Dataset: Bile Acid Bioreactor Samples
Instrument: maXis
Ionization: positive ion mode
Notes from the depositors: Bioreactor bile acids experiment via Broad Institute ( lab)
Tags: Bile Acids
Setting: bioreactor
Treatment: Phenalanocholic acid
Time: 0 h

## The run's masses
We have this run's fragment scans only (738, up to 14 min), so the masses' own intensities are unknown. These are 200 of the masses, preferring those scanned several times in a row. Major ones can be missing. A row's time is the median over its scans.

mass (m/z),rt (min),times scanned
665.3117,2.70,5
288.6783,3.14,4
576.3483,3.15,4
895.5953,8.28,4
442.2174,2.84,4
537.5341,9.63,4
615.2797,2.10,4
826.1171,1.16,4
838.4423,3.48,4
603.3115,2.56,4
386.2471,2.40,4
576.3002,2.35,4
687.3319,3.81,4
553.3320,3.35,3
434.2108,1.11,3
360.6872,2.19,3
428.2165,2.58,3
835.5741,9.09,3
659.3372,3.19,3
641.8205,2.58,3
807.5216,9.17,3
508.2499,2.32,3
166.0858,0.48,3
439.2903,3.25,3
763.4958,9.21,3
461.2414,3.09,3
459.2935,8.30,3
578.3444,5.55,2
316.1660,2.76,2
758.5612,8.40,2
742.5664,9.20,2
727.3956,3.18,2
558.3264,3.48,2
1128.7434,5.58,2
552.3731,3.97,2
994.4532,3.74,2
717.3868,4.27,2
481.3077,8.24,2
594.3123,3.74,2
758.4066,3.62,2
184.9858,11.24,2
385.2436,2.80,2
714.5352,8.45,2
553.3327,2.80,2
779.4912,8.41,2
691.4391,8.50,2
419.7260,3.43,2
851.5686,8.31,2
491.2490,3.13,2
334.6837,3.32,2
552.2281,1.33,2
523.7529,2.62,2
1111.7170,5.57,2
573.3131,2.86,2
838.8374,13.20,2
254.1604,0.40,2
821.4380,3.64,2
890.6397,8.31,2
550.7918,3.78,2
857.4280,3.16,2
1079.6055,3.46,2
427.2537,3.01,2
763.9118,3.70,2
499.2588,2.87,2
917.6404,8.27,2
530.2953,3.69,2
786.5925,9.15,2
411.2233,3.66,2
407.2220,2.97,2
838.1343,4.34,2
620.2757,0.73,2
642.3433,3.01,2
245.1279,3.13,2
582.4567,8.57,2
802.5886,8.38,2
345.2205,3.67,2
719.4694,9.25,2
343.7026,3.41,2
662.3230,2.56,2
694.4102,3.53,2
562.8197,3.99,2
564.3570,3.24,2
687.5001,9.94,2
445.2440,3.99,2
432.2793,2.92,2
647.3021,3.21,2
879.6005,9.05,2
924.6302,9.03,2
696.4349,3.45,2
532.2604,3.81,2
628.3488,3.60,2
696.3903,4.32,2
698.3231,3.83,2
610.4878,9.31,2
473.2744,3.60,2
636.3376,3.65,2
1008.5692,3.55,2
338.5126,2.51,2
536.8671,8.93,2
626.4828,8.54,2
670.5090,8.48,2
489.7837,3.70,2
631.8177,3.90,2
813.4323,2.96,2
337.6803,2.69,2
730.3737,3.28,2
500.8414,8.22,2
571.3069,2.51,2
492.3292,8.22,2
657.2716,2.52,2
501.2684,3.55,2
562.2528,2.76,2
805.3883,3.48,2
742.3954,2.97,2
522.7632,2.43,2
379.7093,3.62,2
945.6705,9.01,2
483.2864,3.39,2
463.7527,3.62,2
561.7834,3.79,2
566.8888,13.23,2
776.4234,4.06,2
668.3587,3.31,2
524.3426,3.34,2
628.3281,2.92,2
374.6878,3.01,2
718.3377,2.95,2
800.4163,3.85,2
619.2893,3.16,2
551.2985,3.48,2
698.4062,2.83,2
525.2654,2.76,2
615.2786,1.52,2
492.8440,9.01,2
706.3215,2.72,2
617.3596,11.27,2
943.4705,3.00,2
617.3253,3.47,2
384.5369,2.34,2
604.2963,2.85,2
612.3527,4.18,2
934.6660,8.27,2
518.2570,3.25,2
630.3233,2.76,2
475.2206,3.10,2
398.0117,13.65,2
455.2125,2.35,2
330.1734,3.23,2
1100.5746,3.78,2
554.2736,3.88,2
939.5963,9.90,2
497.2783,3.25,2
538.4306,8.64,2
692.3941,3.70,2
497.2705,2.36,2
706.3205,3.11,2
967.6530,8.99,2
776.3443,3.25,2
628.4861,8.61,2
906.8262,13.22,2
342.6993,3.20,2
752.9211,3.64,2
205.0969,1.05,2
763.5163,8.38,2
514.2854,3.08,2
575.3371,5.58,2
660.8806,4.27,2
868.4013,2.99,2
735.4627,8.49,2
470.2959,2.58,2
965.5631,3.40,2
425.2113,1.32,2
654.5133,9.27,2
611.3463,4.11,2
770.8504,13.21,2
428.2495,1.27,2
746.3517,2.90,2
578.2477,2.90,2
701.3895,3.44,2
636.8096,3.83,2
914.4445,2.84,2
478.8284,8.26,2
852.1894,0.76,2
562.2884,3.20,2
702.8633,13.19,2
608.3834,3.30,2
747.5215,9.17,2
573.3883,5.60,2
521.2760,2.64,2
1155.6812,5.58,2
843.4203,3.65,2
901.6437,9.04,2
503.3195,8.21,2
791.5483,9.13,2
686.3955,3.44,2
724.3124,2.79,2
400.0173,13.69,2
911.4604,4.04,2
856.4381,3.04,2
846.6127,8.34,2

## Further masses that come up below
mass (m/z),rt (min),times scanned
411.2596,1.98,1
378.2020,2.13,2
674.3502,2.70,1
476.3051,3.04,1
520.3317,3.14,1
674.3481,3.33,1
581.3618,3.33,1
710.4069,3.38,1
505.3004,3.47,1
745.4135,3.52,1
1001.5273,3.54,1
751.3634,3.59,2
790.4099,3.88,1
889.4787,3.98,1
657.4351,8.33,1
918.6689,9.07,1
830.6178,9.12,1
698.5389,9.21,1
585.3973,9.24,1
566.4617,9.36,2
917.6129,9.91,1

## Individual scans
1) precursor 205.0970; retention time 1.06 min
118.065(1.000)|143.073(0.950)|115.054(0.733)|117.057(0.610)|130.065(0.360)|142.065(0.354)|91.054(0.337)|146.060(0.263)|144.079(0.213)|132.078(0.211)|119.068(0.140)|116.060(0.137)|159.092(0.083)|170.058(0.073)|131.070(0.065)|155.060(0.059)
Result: Fragment formulas: 146.060 C9H8NO+, 142.065 C10H8N+, 130.065 C9H8N+, 118.065 C8H8N+, 115.054 C9H7+, 91.054 C7H7+. Tryptophan, C11H12N2O2, [M+H]+, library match (level 2). SMILES NC(Cc1c[nH]c2ccccc12)C(=O)O. Class: Organoheterocyclic compounds / Indoles and derivatives.

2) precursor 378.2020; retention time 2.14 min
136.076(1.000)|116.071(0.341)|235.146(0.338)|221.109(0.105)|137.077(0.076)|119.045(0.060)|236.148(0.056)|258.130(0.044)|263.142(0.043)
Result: Peaks explained: 136.076 C8H10NO+, 116.071 C5H10NO2+. [M+H]+ of C19H27N3O5; probably Tyr-Val-Pro, CC(C)C(NC(=O)C(N)Cc1ccc(O)cc1)C(=O)N1CCCC1C(=O)O or a near isomer. Class: Carboxylic acids and derivatives.

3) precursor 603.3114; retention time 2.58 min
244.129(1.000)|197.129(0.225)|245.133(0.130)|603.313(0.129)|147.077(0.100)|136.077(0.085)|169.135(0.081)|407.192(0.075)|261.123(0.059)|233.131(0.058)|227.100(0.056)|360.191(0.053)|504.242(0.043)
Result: Assigned ions: 244.129 C10H18N3O4+, 197.129 C10H17N2O2+, 147.077 C5H11N2O3+, 136.077 C8H10NO+. [M+H]+ of C29H42N6O8; probably CC(C)C(N)C(=O)N1CCCC1C(=O)NC(Cc1ccc(O)cc1)C(=O)N1CCCC1C(=O)NC(CCC(N)=O)C(=O)O or a near isomer. Class: Polypeptides.

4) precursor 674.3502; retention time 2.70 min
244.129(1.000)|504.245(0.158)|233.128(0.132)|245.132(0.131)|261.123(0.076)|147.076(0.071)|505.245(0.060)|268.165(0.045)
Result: Peaks explained: 261.123 C14H17N2O3+, 233.128 C13H17N2O2+, 147.076 C5H11N2O3+. Tentatively CC(N)C(=O)NC(C(=O)N1CCCC1C(=O)NC(Cc1ccc(O)cc1)C(=O)N1CCCC1C(=O)NC(CCC(N)=O)C(=O)O)C(C)C or a related isomer (C32H47N7O9, [M+H]+).

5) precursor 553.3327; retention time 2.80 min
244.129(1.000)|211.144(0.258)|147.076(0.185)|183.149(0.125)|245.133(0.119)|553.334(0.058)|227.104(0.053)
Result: Peaks explained: 244.129 C10H18N3O4+, 211.144 C11H19N2O2+. Tentatively CC(C)CC(N)C(=O)N1CCCC1C(=O)NC(C(=O)N1CCCC1C(=O)NC(CCC(N)=O)C(=O)O)C(C)C or a related isomer (C26H44N6O7, [M+H]+).

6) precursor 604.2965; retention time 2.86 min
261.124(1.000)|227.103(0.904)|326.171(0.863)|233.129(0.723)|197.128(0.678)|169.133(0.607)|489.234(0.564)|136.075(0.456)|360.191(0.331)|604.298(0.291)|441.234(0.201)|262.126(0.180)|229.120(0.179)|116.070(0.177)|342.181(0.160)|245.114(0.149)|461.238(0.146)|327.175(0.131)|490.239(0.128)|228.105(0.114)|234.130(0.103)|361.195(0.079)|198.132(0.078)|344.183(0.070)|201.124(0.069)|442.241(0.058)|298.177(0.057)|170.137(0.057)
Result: Fragment formulas: 489.234 C24H33N4O7+, 261.124 C14H17N2O3+, 233.129 C13H17N2O2+, 227.103 C10H15N2O4+, 197.128 C10H17N2O2+, 169.133 C9H17N2O+. [M+H]+ of C29H41N5O9; probably beta-casochemotide-1, CC(C)C(NC(=O)C1CCCN1C(=O)C(N)Cc1ccc(O)cc1)C(=O)NC(CCC(=O)O)C(=O)N1CCCC1C(=O)O or a near isomer. Class: Polypeptides.

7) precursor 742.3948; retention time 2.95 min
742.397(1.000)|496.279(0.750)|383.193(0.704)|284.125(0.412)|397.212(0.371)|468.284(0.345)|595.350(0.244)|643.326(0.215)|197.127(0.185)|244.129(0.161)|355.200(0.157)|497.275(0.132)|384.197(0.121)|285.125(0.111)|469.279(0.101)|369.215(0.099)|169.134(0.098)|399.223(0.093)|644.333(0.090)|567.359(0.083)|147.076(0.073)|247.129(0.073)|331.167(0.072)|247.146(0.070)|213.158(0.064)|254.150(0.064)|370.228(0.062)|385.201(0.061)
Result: Fragment formulas: 643.326 C28H47N6O11+, 197.127 C10H17N2O2+, 169.134 C9H17N2O+, 147.076 C5H11N2O3+. Tentatively CCC(C)C(NC(=O)C(CCC(=O)O)NC(=O)CNC(=O)C1CCCN1C(=O)C(N)C(C)C)C(=O)NC(C(=O)NC(CCC(=O)O)C(=O)O)C(C)C or a related isomer (C33H55N7O12, [M+H]+).

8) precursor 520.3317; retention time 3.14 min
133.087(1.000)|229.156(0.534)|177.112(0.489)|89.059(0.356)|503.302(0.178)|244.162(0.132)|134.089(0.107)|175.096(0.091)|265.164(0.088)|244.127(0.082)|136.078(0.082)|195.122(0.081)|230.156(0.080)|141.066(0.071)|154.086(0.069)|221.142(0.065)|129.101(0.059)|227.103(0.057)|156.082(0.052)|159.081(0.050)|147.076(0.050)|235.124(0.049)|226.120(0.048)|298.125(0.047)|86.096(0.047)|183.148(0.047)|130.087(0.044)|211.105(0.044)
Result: Mass differences fit NH3 to 503.302. Fragment formulas: 229.156 C16H21O+, 133.087 C6H13O3+. [M+NH4]+ of C22H46O12, probably undecaethylene glycol, OCCOCCOCCOCCOCCOCCOCCOCCOCCOCCOCCO. Class: Organooxygen compounds.
Structure candidates for C22H46O12 [M+NH4]+, most likely first:
- undecaethylene glycol, OCCOCCOCCOCCOCCOCCOCCOCCOCCOCCOCCO (0.83)
- CCOC(O)COCCOCCOCCOCCOCCOCCOCCOCCOCCO (0.04)
- other (0.13)

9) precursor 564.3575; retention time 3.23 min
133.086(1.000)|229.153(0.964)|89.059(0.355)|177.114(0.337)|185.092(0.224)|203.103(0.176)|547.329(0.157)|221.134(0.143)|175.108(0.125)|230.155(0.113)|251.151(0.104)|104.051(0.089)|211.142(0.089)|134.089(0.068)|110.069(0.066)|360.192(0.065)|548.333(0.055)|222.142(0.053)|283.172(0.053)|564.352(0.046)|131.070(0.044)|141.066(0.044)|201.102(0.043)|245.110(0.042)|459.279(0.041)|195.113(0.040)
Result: Mass differences fit NH3 to 547.329. Peaks explained: 133.086 C6H13O3+, 89.059 C4H9O2+. [M+NH4]+ of C24H50O13, probably dodecaethylene glycol, OCCOCCOCCOCCOCCOCCOCCOCCOCCOCCOCCOCCO. Class: Organooxygen compounds.
Structure candidates for C24H50O13 [M+NH4]+, most likely first:
- dodecaethylene glycol, OCCOCCOCCOCCOCCOCCOCCOCCOCCOCCOCCOCCO (0.82)
- other (0.18)

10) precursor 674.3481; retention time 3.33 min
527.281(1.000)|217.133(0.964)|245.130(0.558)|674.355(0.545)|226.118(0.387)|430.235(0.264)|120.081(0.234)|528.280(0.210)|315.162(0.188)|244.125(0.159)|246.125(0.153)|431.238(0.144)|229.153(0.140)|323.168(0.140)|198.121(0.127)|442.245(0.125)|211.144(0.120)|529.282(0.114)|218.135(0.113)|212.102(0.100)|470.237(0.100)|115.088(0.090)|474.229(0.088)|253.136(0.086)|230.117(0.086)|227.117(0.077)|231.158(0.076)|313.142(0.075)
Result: Fragments: 244.125 C5H18N5O6+, 229.153 C11H21N2O3+, 226.118 C10H16N3O3+, 217.133 C13H17N2O+, 211.144 C11H19N2O2+, 120.081 C8H10N+. [M+H]+ of C32H47N7O9; probably CC(C)C(NC(=O)C(CO)NC(=O)C(CCC(N)=O)NC(=O)C1CCCN1C(=O)C1CCCN1C(=O)C(N)Cc1ccccc1)C(=O)O or a near isomer. Class: Polypeptides.

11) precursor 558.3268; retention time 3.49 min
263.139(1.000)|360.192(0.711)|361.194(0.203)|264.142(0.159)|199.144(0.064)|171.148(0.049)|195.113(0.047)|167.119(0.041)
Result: Assigned product ions: 263.139 C14H19N2O3+, 199.144 C10H19N2O2+. [M+H]+ of C29H43N5O6; probably CC(C)C(N)C(=O)NC(C(=O)N1CCCC1C(=O)N1CCCC1C(=O)NC(Cc1ccccc1)C(=O)O)C(C)C or a near isomer. Class: Polypeptides.

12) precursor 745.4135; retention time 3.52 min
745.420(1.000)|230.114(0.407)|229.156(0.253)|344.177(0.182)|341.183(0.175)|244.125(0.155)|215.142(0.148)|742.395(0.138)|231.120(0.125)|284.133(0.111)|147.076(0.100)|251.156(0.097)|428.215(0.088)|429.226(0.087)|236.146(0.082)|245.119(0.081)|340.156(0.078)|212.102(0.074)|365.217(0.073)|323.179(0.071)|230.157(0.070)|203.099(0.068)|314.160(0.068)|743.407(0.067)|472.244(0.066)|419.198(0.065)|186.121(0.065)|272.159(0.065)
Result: Tentatively HO-PEG16-OH, OCCOCCOCCOCCOCCOCCOCCOCCOCCOCCOCCOCCOCCOCCOCCOCCO (C32H66O17, [M+Na]+). Another ion of the same compound would help confirm this.

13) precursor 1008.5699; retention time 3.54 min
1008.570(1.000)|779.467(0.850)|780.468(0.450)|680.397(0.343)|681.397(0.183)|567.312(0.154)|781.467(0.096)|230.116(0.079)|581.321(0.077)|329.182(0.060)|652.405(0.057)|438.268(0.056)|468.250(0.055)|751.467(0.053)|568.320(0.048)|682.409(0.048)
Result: Tentatively CCC(C)C(NC(=O)C(CCC(=O)O)NC(=O)C(CC(C)C)NC(=O)C(CCC(N)=O)NC(=O)C1CCCN1C(=O)C(N)C(C)C)C(=O)NC(C(=O)N1CCCC1C(=O)NC(CC(N)=O)C(=O)O)C(C)C or a related isomer (C46H77N11O14, [M+H]+).

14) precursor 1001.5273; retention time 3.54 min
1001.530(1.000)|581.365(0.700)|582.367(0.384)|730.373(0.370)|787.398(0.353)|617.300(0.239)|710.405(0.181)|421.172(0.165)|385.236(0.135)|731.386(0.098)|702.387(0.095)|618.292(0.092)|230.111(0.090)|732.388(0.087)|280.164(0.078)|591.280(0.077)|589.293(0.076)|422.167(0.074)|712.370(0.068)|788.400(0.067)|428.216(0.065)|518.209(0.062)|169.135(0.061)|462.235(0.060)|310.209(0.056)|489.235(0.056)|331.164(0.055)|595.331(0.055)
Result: Tentatively CC(C)CC(NC(=O)C(NC(=O)C1CCCN1C(=O)C(CCC(=O)O)NC(=O)C(CCC(N)=O)NC(=O)C(N)Cc1ccc(O)cc1)C(C)C)C(=O)NCC(=O)N1CCCC1C(=O)NC(C(=O)O)C(C)C or a related isomer (C47H72N10O14, [M+H]+). This scan alone may not settle the call.
Structure candidates for C47H72N10O14 [M+H]+, most likely first:
- CC(C)CC(NC(=O)C(NC(=O)C1CCCN1C(=O)C(CCC(=O)O)NC(=O)C(CCC(N)=O)NC(=O)C(N)Cc1ccc(O)cc1)C(C)C)C(=O)NCC(=O)N1CCCC1C(=O)NC(C(=O)O)C(C)C (0.31)
- other (0.69)

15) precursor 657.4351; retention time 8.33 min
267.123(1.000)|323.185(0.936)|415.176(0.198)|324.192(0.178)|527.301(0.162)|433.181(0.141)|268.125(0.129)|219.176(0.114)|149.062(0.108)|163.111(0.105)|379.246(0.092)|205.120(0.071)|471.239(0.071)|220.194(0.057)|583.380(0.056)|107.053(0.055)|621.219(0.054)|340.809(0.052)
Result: Assigned product ions: 527.301 C31H43O7+, 433.181 C23H29O8+, 415.176 C23H27O7+, 323.185 C18H27O5+, 267.123 C14H19O5+, 219.176 C15H23O+. Tentatively CC(C)(C)c1cc(CCC(=O)OCC(CO)(CO)COC(=O)CCc2cc(C(C)(C)C)c(O)c(C(C)(C)C)c2)cc(C(C)(C)C)c1O (C39H60O8, [M+H]+). Class: Benzene and substituted derivatives.
Structure candidates for C39H60O8 [M+H]+, most likely first:
- CC(C)(C)c1cc(CCC(=O)OCC(CO)(CO)COC(=O)CCc2cc(C(C)(C)C)c(O)c(C(C)(C)C)c2)cc(C(C)(C)C)c1O (0.63)
- CC(C)(C)c1cc(CCC(=O)OCC(C)(COC(=O)CCc2cc(C(C)(C)C)c(O)c(C(C)(C)C)c2)C(O)O)cc(C(C)(C)C)c1O (0.07)
- other (0.30)

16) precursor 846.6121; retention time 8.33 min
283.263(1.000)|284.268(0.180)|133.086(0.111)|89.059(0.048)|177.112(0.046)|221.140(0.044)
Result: Fragment formulas: 283.263 C18H35O2+, 221.140 C10H21O5+, 177.112 C8H17O4+, 133.086 C6H13O3+, 89.059 C4H9O2+. [M+NH4]+ of C42H84O15; probably CCCCCCCCCCCCCCCC(=O)OCCOCCOCCOCCOCCOCCOCCOCCOCCOCCOCCOCCOCCO or a near isomer. Class: Fatty Acyls.

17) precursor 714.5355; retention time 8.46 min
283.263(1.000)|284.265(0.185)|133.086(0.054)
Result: Fragment formulas: 283.263 C18H35O2+, 133.086 C6H13O3+. [M+NH4]+ of C36H72O12; probably CCCCCCCCCCCCCCCC(=O)OCCOCCOCCOCCOCCOCCOCCOCCOCCOCCO or a near isomer. Class: Fatty Acyls.

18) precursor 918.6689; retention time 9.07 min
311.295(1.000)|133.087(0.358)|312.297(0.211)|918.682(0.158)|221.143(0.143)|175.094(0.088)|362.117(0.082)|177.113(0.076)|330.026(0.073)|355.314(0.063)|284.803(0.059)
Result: Assigned ions: 311.295 C20H39O2+, 177.113 C8H17O4+, 133.087 C6H13O3+. Tentatively CCCCCCCCCCCCCCCCCC(=O)OCCOCCOCCOCCOCCOCCOCCOCCOCCOCCOCCOCCOCCOCCO or a related isomer (C46H92O16, [M+NH4]+).

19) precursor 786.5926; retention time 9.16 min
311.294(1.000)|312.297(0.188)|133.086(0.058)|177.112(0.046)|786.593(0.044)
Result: Fragments: 311.294 C20H39O2+, 177.112 C8H17O4+, 133.086 C6H13O3+. Tentatively CCCCCCCCCCCCCCCCCC(=O)OCCOCCOCCOCCOCCOCCOCCOCCOCCOCCOCCO or a related isomer (C40H80O13, [M+NH4]+). Class: Fatty Acyls.

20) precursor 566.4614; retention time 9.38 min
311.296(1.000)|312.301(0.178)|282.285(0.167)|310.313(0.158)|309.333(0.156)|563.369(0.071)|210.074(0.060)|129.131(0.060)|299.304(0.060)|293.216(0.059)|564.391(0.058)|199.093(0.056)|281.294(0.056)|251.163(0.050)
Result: Fragment formulas: 311.296 C20H39O2+, 310.313 C20H40NO+, 251.163 C15H23O3+. Tentatively CCCCCCCCCCCCCCCCCC(=O)OCCOCCOCCOCCOCCOCCO or a related isomer (C30H60O8, [M+NH4]+).

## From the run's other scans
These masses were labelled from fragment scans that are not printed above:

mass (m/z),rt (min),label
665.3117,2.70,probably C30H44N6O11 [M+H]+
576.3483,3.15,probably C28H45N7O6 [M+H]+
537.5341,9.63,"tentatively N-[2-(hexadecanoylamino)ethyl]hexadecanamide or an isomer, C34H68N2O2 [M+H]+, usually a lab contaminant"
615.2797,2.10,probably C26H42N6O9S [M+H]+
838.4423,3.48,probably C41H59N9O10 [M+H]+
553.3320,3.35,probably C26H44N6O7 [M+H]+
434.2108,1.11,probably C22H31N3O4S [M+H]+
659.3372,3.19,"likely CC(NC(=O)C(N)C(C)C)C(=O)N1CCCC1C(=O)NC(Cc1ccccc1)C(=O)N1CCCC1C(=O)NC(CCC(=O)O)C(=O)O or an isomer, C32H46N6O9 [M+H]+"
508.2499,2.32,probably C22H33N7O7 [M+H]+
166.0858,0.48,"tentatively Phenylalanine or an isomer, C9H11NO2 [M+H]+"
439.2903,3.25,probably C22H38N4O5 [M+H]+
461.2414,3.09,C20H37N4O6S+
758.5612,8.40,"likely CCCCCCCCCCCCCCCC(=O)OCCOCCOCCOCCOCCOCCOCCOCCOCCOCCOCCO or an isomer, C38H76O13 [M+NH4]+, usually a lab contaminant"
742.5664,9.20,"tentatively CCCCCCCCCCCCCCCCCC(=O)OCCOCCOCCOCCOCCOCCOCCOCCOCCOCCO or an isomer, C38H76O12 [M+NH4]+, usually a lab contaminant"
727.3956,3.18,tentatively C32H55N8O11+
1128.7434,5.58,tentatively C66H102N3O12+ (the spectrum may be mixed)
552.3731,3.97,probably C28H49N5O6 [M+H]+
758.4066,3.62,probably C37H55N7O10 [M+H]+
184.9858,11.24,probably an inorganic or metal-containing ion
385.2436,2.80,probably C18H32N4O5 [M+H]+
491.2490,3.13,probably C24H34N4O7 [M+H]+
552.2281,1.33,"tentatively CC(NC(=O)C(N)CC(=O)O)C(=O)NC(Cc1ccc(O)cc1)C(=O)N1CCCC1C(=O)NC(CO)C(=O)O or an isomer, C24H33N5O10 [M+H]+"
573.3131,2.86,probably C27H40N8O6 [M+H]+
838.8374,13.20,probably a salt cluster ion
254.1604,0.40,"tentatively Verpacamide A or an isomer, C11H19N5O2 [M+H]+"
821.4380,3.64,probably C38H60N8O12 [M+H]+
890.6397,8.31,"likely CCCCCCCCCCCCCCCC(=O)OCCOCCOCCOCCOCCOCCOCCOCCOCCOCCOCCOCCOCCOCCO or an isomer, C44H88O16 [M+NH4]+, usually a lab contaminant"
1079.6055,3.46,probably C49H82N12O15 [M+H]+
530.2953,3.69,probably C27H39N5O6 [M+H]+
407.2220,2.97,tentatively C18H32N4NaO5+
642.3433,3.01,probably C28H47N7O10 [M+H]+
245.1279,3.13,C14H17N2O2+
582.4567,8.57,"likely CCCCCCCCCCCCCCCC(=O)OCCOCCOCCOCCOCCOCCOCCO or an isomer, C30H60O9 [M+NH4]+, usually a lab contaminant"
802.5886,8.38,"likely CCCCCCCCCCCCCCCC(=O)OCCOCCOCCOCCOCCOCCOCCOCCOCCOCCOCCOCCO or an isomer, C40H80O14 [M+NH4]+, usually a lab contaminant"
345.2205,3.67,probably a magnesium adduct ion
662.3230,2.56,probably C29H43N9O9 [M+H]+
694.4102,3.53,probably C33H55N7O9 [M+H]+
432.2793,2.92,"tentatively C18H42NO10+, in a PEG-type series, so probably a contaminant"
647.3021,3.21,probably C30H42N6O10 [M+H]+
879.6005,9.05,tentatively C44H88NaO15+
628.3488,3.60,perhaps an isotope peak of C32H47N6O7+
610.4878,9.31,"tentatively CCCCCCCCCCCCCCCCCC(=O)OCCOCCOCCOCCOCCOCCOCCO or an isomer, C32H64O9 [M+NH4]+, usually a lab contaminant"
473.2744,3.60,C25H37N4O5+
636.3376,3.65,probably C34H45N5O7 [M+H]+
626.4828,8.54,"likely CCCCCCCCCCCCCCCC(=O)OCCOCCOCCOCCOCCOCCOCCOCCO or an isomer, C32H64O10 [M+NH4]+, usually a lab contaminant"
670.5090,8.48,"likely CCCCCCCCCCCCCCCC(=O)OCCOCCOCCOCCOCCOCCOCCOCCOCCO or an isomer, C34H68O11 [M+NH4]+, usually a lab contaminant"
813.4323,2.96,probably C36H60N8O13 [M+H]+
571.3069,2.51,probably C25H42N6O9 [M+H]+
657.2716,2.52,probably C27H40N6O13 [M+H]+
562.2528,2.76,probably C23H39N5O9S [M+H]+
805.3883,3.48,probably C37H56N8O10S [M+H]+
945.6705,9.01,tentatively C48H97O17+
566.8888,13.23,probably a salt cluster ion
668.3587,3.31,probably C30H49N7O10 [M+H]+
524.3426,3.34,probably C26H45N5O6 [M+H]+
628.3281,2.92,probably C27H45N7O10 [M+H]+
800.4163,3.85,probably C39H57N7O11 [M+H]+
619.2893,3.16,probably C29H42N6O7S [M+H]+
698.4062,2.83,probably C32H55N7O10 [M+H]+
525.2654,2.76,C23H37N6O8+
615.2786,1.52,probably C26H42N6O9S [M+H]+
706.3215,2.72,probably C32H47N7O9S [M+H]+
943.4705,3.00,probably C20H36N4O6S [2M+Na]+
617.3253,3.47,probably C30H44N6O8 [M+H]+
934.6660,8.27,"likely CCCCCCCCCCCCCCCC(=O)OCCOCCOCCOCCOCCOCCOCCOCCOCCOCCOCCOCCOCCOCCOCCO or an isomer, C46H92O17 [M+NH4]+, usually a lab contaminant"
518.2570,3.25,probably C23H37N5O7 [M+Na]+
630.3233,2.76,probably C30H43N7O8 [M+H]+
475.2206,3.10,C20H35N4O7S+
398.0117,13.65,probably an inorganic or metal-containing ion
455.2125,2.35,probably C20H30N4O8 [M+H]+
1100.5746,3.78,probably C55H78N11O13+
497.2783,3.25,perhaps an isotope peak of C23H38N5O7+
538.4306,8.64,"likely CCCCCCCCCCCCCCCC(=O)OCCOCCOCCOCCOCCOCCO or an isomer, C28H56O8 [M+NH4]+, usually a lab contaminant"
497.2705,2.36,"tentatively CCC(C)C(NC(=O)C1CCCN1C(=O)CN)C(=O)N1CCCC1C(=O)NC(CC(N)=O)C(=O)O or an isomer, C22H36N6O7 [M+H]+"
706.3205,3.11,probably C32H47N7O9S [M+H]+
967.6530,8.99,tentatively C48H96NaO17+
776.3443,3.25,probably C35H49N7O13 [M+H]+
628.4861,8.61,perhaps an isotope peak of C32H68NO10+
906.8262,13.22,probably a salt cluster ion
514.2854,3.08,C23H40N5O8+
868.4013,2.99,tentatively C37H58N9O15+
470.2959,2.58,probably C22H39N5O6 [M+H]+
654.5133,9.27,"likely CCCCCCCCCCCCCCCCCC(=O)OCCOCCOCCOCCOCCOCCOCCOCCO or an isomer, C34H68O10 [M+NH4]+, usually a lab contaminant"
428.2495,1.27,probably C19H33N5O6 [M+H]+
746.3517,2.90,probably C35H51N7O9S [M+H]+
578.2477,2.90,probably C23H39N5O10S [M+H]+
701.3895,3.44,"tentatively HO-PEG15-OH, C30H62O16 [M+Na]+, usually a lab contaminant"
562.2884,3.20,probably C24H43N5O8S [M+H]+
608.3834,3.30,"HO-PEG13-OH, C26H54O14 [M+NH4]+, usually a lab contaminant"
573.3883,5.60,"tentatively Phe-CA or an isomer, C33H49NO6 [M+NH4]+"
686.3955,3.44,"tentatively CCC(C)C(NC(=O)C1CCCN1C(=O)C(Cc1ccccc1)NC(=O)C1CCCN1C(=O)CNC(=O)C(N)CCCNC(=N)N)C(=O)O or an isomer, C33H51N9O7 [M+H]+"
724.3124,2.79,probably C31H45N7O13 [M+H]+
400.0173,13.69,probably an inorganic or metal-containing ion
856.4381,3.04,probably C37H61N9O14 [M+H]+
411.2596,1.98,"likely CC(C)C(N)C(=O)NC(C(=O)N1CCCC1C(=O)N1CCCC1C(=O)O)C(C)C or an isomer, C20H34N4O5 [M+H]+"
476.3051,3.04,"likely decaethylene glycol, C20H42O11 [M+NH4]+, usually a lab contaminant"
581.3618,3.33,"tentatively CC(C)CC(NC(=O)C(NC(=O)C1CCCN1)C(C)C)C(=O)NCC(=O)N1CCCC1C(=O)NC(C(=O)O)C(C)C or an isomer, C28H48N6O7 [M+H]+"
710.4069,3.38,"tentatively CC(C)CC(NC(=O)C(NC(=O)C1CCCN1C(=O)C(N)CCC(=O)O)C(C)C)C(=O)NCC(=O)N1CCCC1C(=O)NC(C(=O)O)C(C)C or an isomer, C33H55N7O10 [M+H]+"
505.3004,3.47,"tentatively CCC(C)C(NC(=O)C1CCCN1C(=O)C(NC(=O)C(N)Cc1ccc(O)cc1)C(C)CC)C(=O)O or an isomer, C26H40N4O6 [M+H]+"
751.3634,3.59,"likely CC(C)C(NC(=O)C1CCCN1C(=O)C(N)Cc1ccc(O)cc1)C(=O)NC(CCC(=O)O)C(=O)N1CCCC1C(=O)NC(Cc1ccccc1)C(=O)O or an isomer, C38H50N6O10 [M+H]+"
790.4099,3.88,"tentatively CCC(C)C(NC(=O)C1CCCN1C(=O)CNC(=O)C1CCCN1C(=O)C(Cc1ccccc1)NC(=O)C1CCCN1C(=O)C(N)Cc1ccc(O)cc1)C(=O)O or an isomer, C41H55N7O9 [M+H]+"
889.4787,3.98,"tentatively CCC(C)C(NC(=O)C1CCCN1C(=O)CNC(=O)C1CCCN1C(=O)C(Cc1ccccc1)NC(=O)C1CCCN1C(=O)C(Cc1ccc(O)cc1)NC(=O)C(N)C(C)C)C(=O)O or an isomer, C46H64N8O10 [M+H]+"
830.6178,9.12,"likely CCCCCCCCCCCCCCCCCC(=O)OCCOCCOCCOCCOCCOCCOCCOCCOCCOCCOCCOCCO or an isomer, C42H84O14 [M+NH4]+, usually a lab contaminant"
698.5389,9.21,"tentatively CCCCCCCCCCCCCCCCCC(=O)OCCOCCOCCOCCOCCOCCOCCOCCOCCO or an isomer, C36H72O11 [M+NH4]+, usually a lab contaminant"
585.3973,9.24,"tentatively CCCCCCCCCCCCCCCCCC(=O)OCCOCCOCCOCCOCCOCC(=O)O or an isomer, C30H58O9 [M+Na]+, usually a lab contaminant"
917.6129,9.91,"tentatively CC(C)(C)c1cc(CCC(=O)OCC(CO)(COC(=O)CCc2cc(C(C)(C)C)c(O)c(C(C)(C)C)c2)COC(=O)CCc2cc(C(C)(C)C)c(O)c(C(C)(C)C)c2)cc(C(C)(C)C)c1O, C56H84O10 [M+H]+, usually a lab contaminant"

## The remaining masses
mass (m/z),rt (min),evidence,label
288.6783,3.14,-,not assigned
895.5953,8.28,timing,"probably [M+Na]+ of the molecule that gives 890.6397 (C44H88O16), usually a lab contaminant"
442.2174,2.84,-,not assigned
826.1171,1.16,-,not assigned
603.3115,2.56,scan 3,"likely CC(C)C(N)C(=O)N1CCCC1C(=O)NC(Cc1ccc(O)cc1)C(=O)N1CCCC1C(=O)NC(CCC(N)=O)C(=O)O or an isomer, C29H42N6O8 [M+H]+"
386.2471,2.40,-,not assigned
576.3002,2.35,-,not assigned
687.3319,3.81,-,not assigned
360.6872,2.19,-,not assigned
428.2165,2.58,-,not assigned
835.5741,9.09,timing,"probably [M+Na]+ of the molecule that gives 830.6178 (C42H84O14), usually a lab contaminant"
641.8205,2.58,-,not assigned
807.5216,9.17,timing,"probably [M+K]+ of the molecule that gives 786.5925 (C40H80O13), usually a lab contaminant"
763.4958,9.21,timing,"probably [M+K]+ of the molecule that gives 742.5664 (C38H76O12), usually a lab contaminant"
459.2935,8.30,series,"probably a PEG-type polymer or detergent, one of a series with steps of C2H4O"
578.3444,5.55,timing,probably [M+Na]+ of the molecule that gives 573.3883 (tentatively Phe-CA or an isomer)
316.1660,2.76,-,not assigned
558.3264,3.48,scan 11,"likely CC(C)C(N)C(=O)NC(C(=O)N1CCCC1C(=O)N1CCCC1C(=O)NC(Cc1ccccc1)C(=O)O)C(C)C or an isomer, C29H43N5O6 [M+H]+"
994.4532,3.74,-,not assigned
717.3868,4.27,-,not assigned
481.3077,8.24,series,"probably a PEG-type polymer or detergent, one of a series with steps of C2H4O"
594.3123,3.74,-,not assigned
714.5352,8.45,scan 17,"likely CCCCCCCCCCCCCCCC(=O)OCCOCCOCCOCCOCCOCCOCCOCCOCCOCCO or an isomer, C36H72O12 [M+NH4]+, usually a lab contaminant"
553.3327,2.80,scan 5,"tentatively CC(C)CC(N)C(=O)N1CCCC1C(=O)NC(C(=O)N1CCCC1C(=O)NC(CCC(N)=O)C(=O)O)C(C)C or an isomer, C26H44N6O7 [M+H]+"
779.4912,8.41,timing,"probably [M+K]+ of the molecule that gives 758.5612 (C38H76O13), usually a lab contaminant"
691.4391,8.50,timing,"probably [M+K]+ of the molecule that gives 670.5090 (C34H68O11), usually a lab contaminant"
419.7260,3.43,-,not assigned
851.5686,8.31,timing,"probably [M+Na]+ of the molecule that gives 846.6127 (C42H84O15), usually a lab contaminant"
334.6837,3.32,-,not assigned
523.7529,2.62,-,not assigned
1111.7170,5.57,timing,probably [2M+H]+ of the molecule that gives 573.3883 (tentatively Phe-CA or an isomer)
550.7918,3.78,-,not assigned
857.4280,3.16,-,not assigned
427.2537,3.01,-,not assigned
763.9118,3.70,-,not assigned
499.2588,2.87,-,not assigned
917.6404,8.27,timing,"probably [M+H]+ of the molecule that gives 934.6660 (C46H92O17), usually a lab contaminant"
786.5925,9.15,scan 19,"tentatively CCCCCCCCCCCCCCCCCC(=O)OCCOCCOCCOCCOCCOCCOCCOCCOCCOCCOCCO or an isomer, C40H80O13 [M+NH4]+, usually a lab contaminant"
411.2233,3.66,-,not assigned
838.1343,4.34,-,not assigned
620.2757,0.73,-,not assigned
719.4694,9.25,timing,"probably [M+K]+ of the molecule that gives 698.5389 (C36H72O11), usually a lab contaminant"
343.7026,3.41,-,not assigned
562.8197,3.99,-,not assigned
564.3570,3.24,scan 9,"likely dodecaethylene glycol, C24H50O13 [M+NH4]+, usually a lab contaminant"
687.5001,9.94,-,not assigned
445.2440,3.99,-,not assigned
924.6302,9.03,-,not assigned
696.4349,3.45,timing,"probably [M+NH4]+ of the molecule that gives 701.3895 (tentatively HO-PEG15-OH), usually a lab contaminant"
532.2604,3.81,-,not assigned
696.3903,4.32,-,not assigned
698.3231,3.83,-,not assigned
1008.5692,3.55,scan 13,"tentatively CCC(C)C(NC(=O)C(CCC(=O)O)NC(=O)C(CC(C)C)NC(=O)C(CCC(N)=O)NC(=O)C1CCCN1C(=O)C(N)C(C)C)C(=O)NC(C(=O)N1CCCC1C(=O)NC(CC(N)=O)C(=O)O)C(C)C or an isomer, C46H77N11O14 [M+H]+"
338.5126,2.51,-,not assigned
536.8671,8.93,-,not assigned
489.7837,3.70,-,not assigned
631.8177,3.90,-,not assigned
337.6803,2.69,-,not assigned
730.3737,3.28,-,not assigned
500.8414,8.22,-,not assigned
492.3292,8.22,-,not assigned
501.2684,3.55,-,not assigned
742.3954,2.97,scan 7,"tentatively CCC(C)C(NC(=O)C(CCC(=O)O)NC(=O)CNC(=O)C1CCCN1C(=O)C(N)C(C)C)C(=O)NC(C(=O)NC(CCC(=O)O)C(=O)O)C(C)C or an isomer, C33H55N7O12 [M+H]+"
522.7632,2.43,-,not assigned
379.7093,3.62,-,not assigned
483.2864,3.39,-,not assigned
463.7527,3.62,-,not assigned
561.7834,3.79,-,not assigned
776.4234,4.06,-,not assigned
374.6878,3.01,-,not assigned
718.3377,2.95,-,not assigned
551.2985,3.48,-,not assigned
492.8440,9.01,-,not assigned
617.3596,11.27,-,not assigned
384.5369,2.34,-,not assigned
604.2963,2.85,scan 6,"likely beta-casochemotide-1 or an isomer, C29H41N5O9 [M+H]+"
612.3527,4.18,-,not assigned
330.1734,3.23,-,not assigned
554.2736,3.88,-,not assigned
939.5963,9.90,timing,"probably [M+Na]+ of the molecule that gives 917.6129 (C56H84O10), usually a lab contaminant"
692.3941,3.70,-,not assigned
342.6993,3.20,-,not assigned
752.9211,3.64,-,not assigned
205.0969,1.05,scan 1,"putatively Tryptophan, C11H12N2O2 [M+H]+"
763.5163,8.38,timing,"probably [M+Na]+ of the molecule that gives 758.5612 (C38H76O13), usually a lab contaminant"
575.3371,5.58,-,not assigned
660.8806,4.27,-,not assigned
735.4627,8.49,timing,"probably [M+K]+ of the molecule that gives 714.5352 (C36H72O12), usually a lab contaminant"
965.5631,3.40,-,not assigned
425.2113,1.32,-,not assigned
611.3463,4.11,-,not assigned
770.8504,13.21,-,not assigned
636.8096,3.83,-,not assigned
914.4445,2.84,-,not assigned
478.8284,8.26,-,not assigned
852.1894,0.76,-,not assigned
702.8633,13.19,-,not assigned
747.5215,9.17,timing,"probably [M+Na]+ of the molecule that gives 742.5664 (C38H76O12), usually a lab contaminant"
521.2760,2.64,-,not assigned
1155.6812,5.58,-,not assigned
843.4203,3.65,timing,probably [M+Na]+ of the molecule that gives 821.4380 (C38H60N8O12)
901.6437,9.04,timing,"probably [M+H]+ of the molecule that gives 918.6689 (C46H92O16), usually a lab contaminant"
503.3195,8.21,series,"probably a PEG-type polymer or detergent, one of a series with steps of C2H4O"
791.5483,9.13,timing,"probably [M+Na]+ of the molecule that gives 786.5925 (C40H80O13), usually a lab contaminant"
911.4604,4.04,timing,probably [M+Na]+ of the molecule that gives 889.4787 (C46H64N8O10)
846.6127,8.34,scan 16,"likely CCCCCCCCCCCCCCCC(=O)OCCOCCOCCOCCOCCOCCOCCOCCOCCOCCOCCOCCOCCO or an isomer, C42H84O15 [M+NH4]+, usually a lab contaminant"
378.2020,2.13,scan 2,"likely Tyr-Val-Pro or an isomer, C19H27N3O5 [M+H]+"
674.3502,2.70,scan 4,"tentatively CC(N)C(=O)NC(C(=O)N1CCCC1C(=O)NC(Cc1ccc(O)cc1)C(=O)N1CCCC1C(=O)NC(CCC(N)=O)C(=O)O)C(C)C or an isomer, C32H47N7O9 [M+H]+"
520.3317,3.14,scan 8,"likely undecaethylene glycol, C22H46O12 [M+NH4]+, usually a lab contaminant"
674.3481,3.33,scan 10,"likely CC(C)C(NC(=O)C(CO)NC(=O)C(CCC(N)=O)NC(=O)C1CCCN1C(=O)C1CCCN1C(=O)C(N)Cc1ccccc1)C(=O)O or an isomer, C32H47N7O9 [M+H]+"
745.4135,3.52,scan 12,"tentatively HO-PEG16-OH, C32H66O17 [M+Na]+, usually a lab contaminant"
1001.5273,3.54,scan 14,"tentatively CC(C)CC(NC(=O)C(NC(=O)C1CCCN1C(=O)C(CCC(=O)O)NC(=O)C(CCC(N)=O)NC(=O)C(N)Cc1ccc(O)cc1)C(C)C)C(=O)NCC(=O)N1CCCC1C(=O)NC(C(=O)O)C(C)C or an isomer, C47H72N10O14 [M+H]+"
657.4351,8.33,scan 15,"tentatively CC(C)(C)c1cc(CCC(=O)OCC(CO)(CO)COC(=O)CCc2cc(C(C)(C)C)c(O)c(C(C)(C)C)c2)cc(C(C)(C)C)c1O, C39H60O8 [M+H]+, usually a lab contaminant"
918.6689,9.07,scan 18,"tentatively CCCCCCCCCCCCCCCCCC(=O)OCCOCCOCCOCCOCCOCCOCCOCCOCCOCCOCCOCCOCCOCCO or an isomer, C46H92O16 [M+NH4]+, usually a lab contaminant"
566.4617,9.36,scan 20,"tentatively CCCCCCCCCCCCCCCCCC(=O)OCCOCCOCCOCCOCCOCCO or an isomer, C30H60O8 [M+NH4]+, usually a lab contaminant"

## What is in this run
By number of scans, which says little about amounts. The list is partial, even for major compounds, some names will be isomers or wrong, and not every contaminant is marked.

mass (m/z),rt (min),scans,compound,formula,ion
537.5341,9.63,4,"tentatively N-[2-(hexadecanoylamino)ethyl]hexadecanamide or an isomer, usually a lab contaminant",C34H68N2O2,[M+H]+
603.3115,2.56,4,likely CC(C)C(N)C(=O)N1CCCC1C(=O)NC(Cc1ccc(O)cc1)C(=O)N1CCCC1C(=O)NC(CCC(N)=O)C(=O)O or an isomer,C29H42N6O8,[M+H]+
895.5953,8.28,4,"likely CCCCCCCCCCCCCCCC(=O)OCCOCCOCCOCCOCCOCCOCCOCCOCCOCCOCCOCCOCCOCCO or an isomer, usually a lab contaminant",C44H88O16,probably [M+Na]+
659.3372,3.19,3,likely CC(NC(=O)C(N)C(C)C)C(=O)N1CCCC1C(=O)NC(Cc1ccccc1)C(=O)N1CCCC1C(=O)NC(CCC(=O)O)C(=O)O or an isomer,C32H46N6O9,[M+H]+
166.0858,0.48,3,tentatively Phenylalanine or an isomer,C9H11NO2,[M+H]+
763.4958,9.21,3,"tentatively CCCCCCCCCCCCCCCCCC(=O)OCCOCCOCCOCCOCCOCCOCCOCCOCCOCCO or an isomer, usually a lab contaminant",C38H76O12,probably [M+K]+
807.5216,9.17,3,"tentatively CCCCCCCCCCCCCCCCCC(=O)OCCOCCOCCOCCOCCOCCOCCOCCOCCOCCOCCO or an isomer, usually a lab contaminant",C40H80O13,probably [M+K]+
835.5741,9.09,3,"likely CCCCCCCCCCCCCCCCCC(=O)OCCOCCOCCOCCOCCOCCOCCOCCOCCOCCOCCOCCO or an isomer, usually a lab contaminant",C42H84O14,probably [M+Na]+
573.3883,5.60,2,tentatively Phe-CA or an isomer,C33H49NO6,[M+NH4]+
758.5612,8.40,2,"likely CCCCCCCCCCCCCCCC(=O)OCCOCCOCCOCCOCCOCCOCCOCCOCCOCCOCCO or an isomer, usually a lab contaminant",C38H76O13,[M+NH4]+
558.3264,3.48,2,likely CC(C)C(N)C(=O)NC(C(=O)N1CCCC1C(=O)N1CCCC1C(=O)NC(Cc1ccccc1)C(=O)O)C(C)C or an isomer,C29H43N5O6,[M+H]+
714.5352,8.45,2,"likely CCCCCCCCCCCCCCCC(=O)OCCOCCOCCOCCOCCOCCOCCOCCOCCOCCO or an isomer, usually a lab contaminant",C36H72O12,[M+NH4]+
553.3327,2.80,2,tentatively CC(C)CC(N)C(=O)N1CCCC1C(=O)NC(C(=O)N1CCCC1C(=O)NC(CCC(N)=O)C(=O)O)C(C)C or an isomer,C26H44N6O7,[M+H]+
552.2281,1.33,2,tentatively CC(NC(=O)C(N)CC(=O)O)C(=O)NC(Cc1ccc(O)cc1)C(=O)N1CCCC1C(=O)NC(CO)C(=O)O or an isomer,C24H33N5O10,[M+H]+
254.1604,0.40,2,tentatively Verpacamide A or an isomer,C11H19N5O2,[M+H]+
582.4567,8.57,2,"likely CCCCCCCCCCCCCCCC(=O)OCCOCCOCCOCCOCCOCCOCCO or an isomer, usually a lab contaminant",C30H60O9,[M+NH4]+
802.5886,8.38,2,"likely CCCCCCCCCCCCCCCC(=O)OCCOCCOCCOCCOCCOCCOCCOCCOCCOCCOCCOCCO or an isomer, usually a lab contaminant",C40H80O14,[M+NH4]+
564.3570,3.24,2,"likely dodecaethylene glycol, usually a lab contaminant",C24H50O13,[M+NH4]+
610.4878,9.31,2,"tentatively CCCCCCCCCCCCCCCCCC(=O)OCCOCCOCCOCCOCCOCCOCCO or an isomer, usually a lab contaminant",C32H64O9,[M+NH4]+
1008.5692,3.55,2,tentatively CCC(C)C(NC(=O)C(CCC(=O)O)NC(=O)C(CC(C)C)NC(=O)C(CCC(N)=O)NC(=O)C1CCCN1C(=O)C(N)C(C)C)C(=O)NC(C(=O)N1CCCC1C(=O)NC(CC(N)=O)C(=O)O)C(C)C or an isomer,C46H77N11O14,[M+H]+
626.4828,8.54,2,"likely CCCCCCCCCCCCCCCC(=O)OCCOCCOCCOCCOCCOCCOCCOCCO or an isomer, usually a lab contaminant",C32H64O10,[M+NH4]+
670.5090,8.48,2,"likely CCCCCCCCCCCCCCCC(=O)OCCOCCOCCOCCOCCOCCOCCOCCOCCO or an isomer, usually a lab contaminant",C34H68O11,[M+NH4]+
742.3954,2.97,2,tentatively CCC(C)C(NC(=O)C(CCC(=O)O)NC(=O)CNC(=O)C1CCCN1C(=O)C(N)C(C)C)C(=O)NC(C(=O)NC(CCC(=O)O)C(=O)O)C(C)C or an isomer,C33H55N7O12,[M+H]+
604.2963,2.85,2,likely beta-casochemotide-1 or an isomer,C29H41N5O9,[M+H]+
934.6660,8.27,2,"likely CCCCCCCCCCCCCCCC(=O)OCCOCCOCCOCCOCCOCCOCCOCCOCCOCCOCCOCCOCCOCCOCCO or an isomer, usually a lab contaminant",C46H92O17,[M+NH4]+
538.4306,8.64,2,"likely CCCCCCCCCCCCCCCC(=O)OCCOCCOCCOCCOCCOCCO or an isomer, usually a lab contaminant",C28H56O8,[M+NH4]+
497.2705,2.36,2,tentatively CCC(C)C(NC(=O)C1CCCN1C(=O)CN)C(=O)N1CCCC1C(=O)NC(CC(N)=O)C(=O)O or an isomer,C22H36N6O7,[M+H]+
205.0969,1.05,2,putatively Tryptophan,C11H12N2O2,[M+H]+
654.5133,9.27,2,"likely CCCCCCCCCCCCCCCCCC(=O)OCCOCCOCCOCCOCCOCCOCCOCCO or an isomer, usually a lab contaminant",C34H68O10,[M+NH4]+
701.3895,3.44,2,"tentatively HO-PEG15-OH, usually a lab contaminant",C30H62O16,[M+Na]+
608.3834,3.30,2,"HO-PEG13-OH, usually a lab contaminant",C26H54O14,[M+NH4]+
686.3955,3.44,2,tentatively CCC(C)C(NC(=O)C1CCCN1C(=O)C(Cc1ccccc1)NC(=O)C1CCCN1C(=O)CNC(=O)C(N)CCCNC(=N)N)C(=O)O or an isomer,C33H51N9O7,[M+H]+
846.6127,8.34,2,"likely CCCCCCCCCCCCCCCC(=O)OCCOCCOCCOCCOCCOCCOCCOCCOCCOCCOCCOCCOCCO or an isomer, usually a lab contaminant",C42H84O15,[M+NH4]+
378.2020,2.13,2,likely Tyr-Val-Pro or an isomer,C19H27N3O5,[M+H]+
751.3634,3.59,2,likely CC(C)C(NC(=O)C1CCCN1C(=O)C(N)Cc1ccc(O)cc1)C(=O)NC(CCC(=O)O)C(=O)N1CCCC1C(=O)NC(Cc1ccccc1)C(=O)O or an isomer,C38H50N6O10,[M+H]+
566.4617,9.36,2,"tentatively CCCCCCCCCCCCCCCCCC(=O)OCCOCCOCCOCCOCCOCCO or an isomer, usually a lab contaminant",C30H60O8,[M+NH4]+
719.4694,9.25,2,"tentatively CCCCCCCCCCCCCCCCCC(=O)OCCOCCOCCOCCOCCOCCOCCOCCOCCO or an isomer, usually a lab contaminant",C36H72O11,probably [M+K]+
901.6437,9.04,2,"tentatively CCCCCCCCCCCCCCCCCC(=O)OCCOCCOCCOCCOCCOCCOCCOCCOCCOCCOCCOCCOCCOCCO or an isomer, usually a lab contaminant",C46H92O16,probably [M+H]+
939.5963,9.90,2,"tentatively CC(C)(C)c1cc(CCC(=O)OCC(CO)(COC(=O)CCc2cc(C(C)(C)C)c(O)c(C(C)(C)C)c2)COC(=O)CCc2cc(C(C)(C)C)c(O)c(C(C)(C)C)c2)cc(C(C)(C)C)c1O, usually a lab contaminant",C56H84O10,probably [M+Na]+
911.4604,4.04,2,tentatively CCC(C)C(NC(=O)C1CCCN1C(=O)CNC(=O)C1CCCN1C(=O)C(Cc1ccccc1)NC(=O)C1CCCN1C(=O)C(Cc1ccc(O)cc1)NC(=O)C(N)C(C)C)C(=O)O or an isomer,C46H64N8O10,probably [M+Na]+
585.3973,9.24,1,"tentatively CCCCCCCCCCCCCCCCCC(=O)OCCOCCOCCOCCOCCOCC(=O)O or an isomer, usually a lab contaminant",C30H58O9,[M+Na]+
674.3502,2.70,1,tentatively CC(N)C(=O)NC(C(=O)N1CCCC1C(=O)NC(Cc1ccc(O)cc1)C(=O)N1CCCC1C(=O)NC(CCC(N)=O)C(=O)O)C(C)C or an isomer,C32H47N7O9,[M+H]+
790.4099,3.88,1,tentatively CCC(C)C(NC(=O)C1CCCN1C(=O)CNC(=O)C1CCCN1C(=O)C(Cc1ccccc1)NC(=O)C1CCCN1C(=O)C(N)Cc1ccc(O)cc1)C(=O)O or an isomer,C41H55N7O9,[M+H]+
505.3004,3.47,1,tentatively CCC(C)C(NC(=O)C1CCCN1C(=O)C(NC(=O)C(N)Cc1ccc(O)cc1)C(C)CC)C(=O)O or an isomer,C26H40N4O6,[M+H]+
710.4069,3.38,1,tentatively CC(C)CC(NC(=O)C(NC(=O)C1CCCN1C(=O)C(N)CCC(=O)O)C(C)C)C(=O)NCC(=O)N1CCCC1C(=O)NC(C(=O)O)C(C)C or an isomer,C33H55N7O10,[M+H]+
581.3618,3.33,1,tentatively CC(C)CC(NC(=O)C(NC(=O)C1CCCN1)C(C)C)C(=O)NCC(=O)N1CCCC1C(=O)NC(C(=O)O)C(C)C or an isomer,C28H48N6O7,[M+H]+
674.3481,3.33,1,likely CC(C)C(NC(=O)C(CO)NC(=O)C(CCC(N)=O)NC(=O)C1CCCN1C(=O)C1CCCN1C(=O)C(N)Cc1ccccc1)C(=O)O or an isomer,C32H47N7O9,[M+H]+
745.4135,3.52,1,"tentatively HO-PEG16-OH, usually a lab contaminant",C32H66O17,[M+Na]+
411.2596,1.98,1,likely CC(C)C(N)C(=O)NC(C(=O)N1CCCC1C(=O)N1CCCC1C(=O)O)C(C)C or an isomer,C20H34N4O5,[M+H]+
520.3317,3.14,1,"likely undecaethylene glycol, usually a lab contaminant",C22H46O12,[M+NH4]+
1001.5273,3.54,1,tentatively CC(C)CC(NC(=O)C(NC(=O)C1CCCN1C(=O)C(CCC(=O)O)NC(=O)C(CCC(N)=O)NC(=O)C(N)Cc1ccc(O)cc1)C(C)C)C(=O)NCC(=O)N1CCCC1C(=O)NC(C(=O)O)C(C)C or an isomer,C47H72N10O14,[M+H]+
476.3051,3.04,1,"likely decaethylene glycol, usually a lab contaminant",C20H42O11,[M+NH4]+
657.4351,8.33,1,"tentatively CC(C)(C)c1cc(CCC(=O)OCC(CO)(CO)COC(=O)CCc2cc(C(C)(C)C)c(O)c(C(C)(C)C)c2)cc(C(C)(C)C)c1O, usually a lab contaminant",C39H60O8,[M+H]+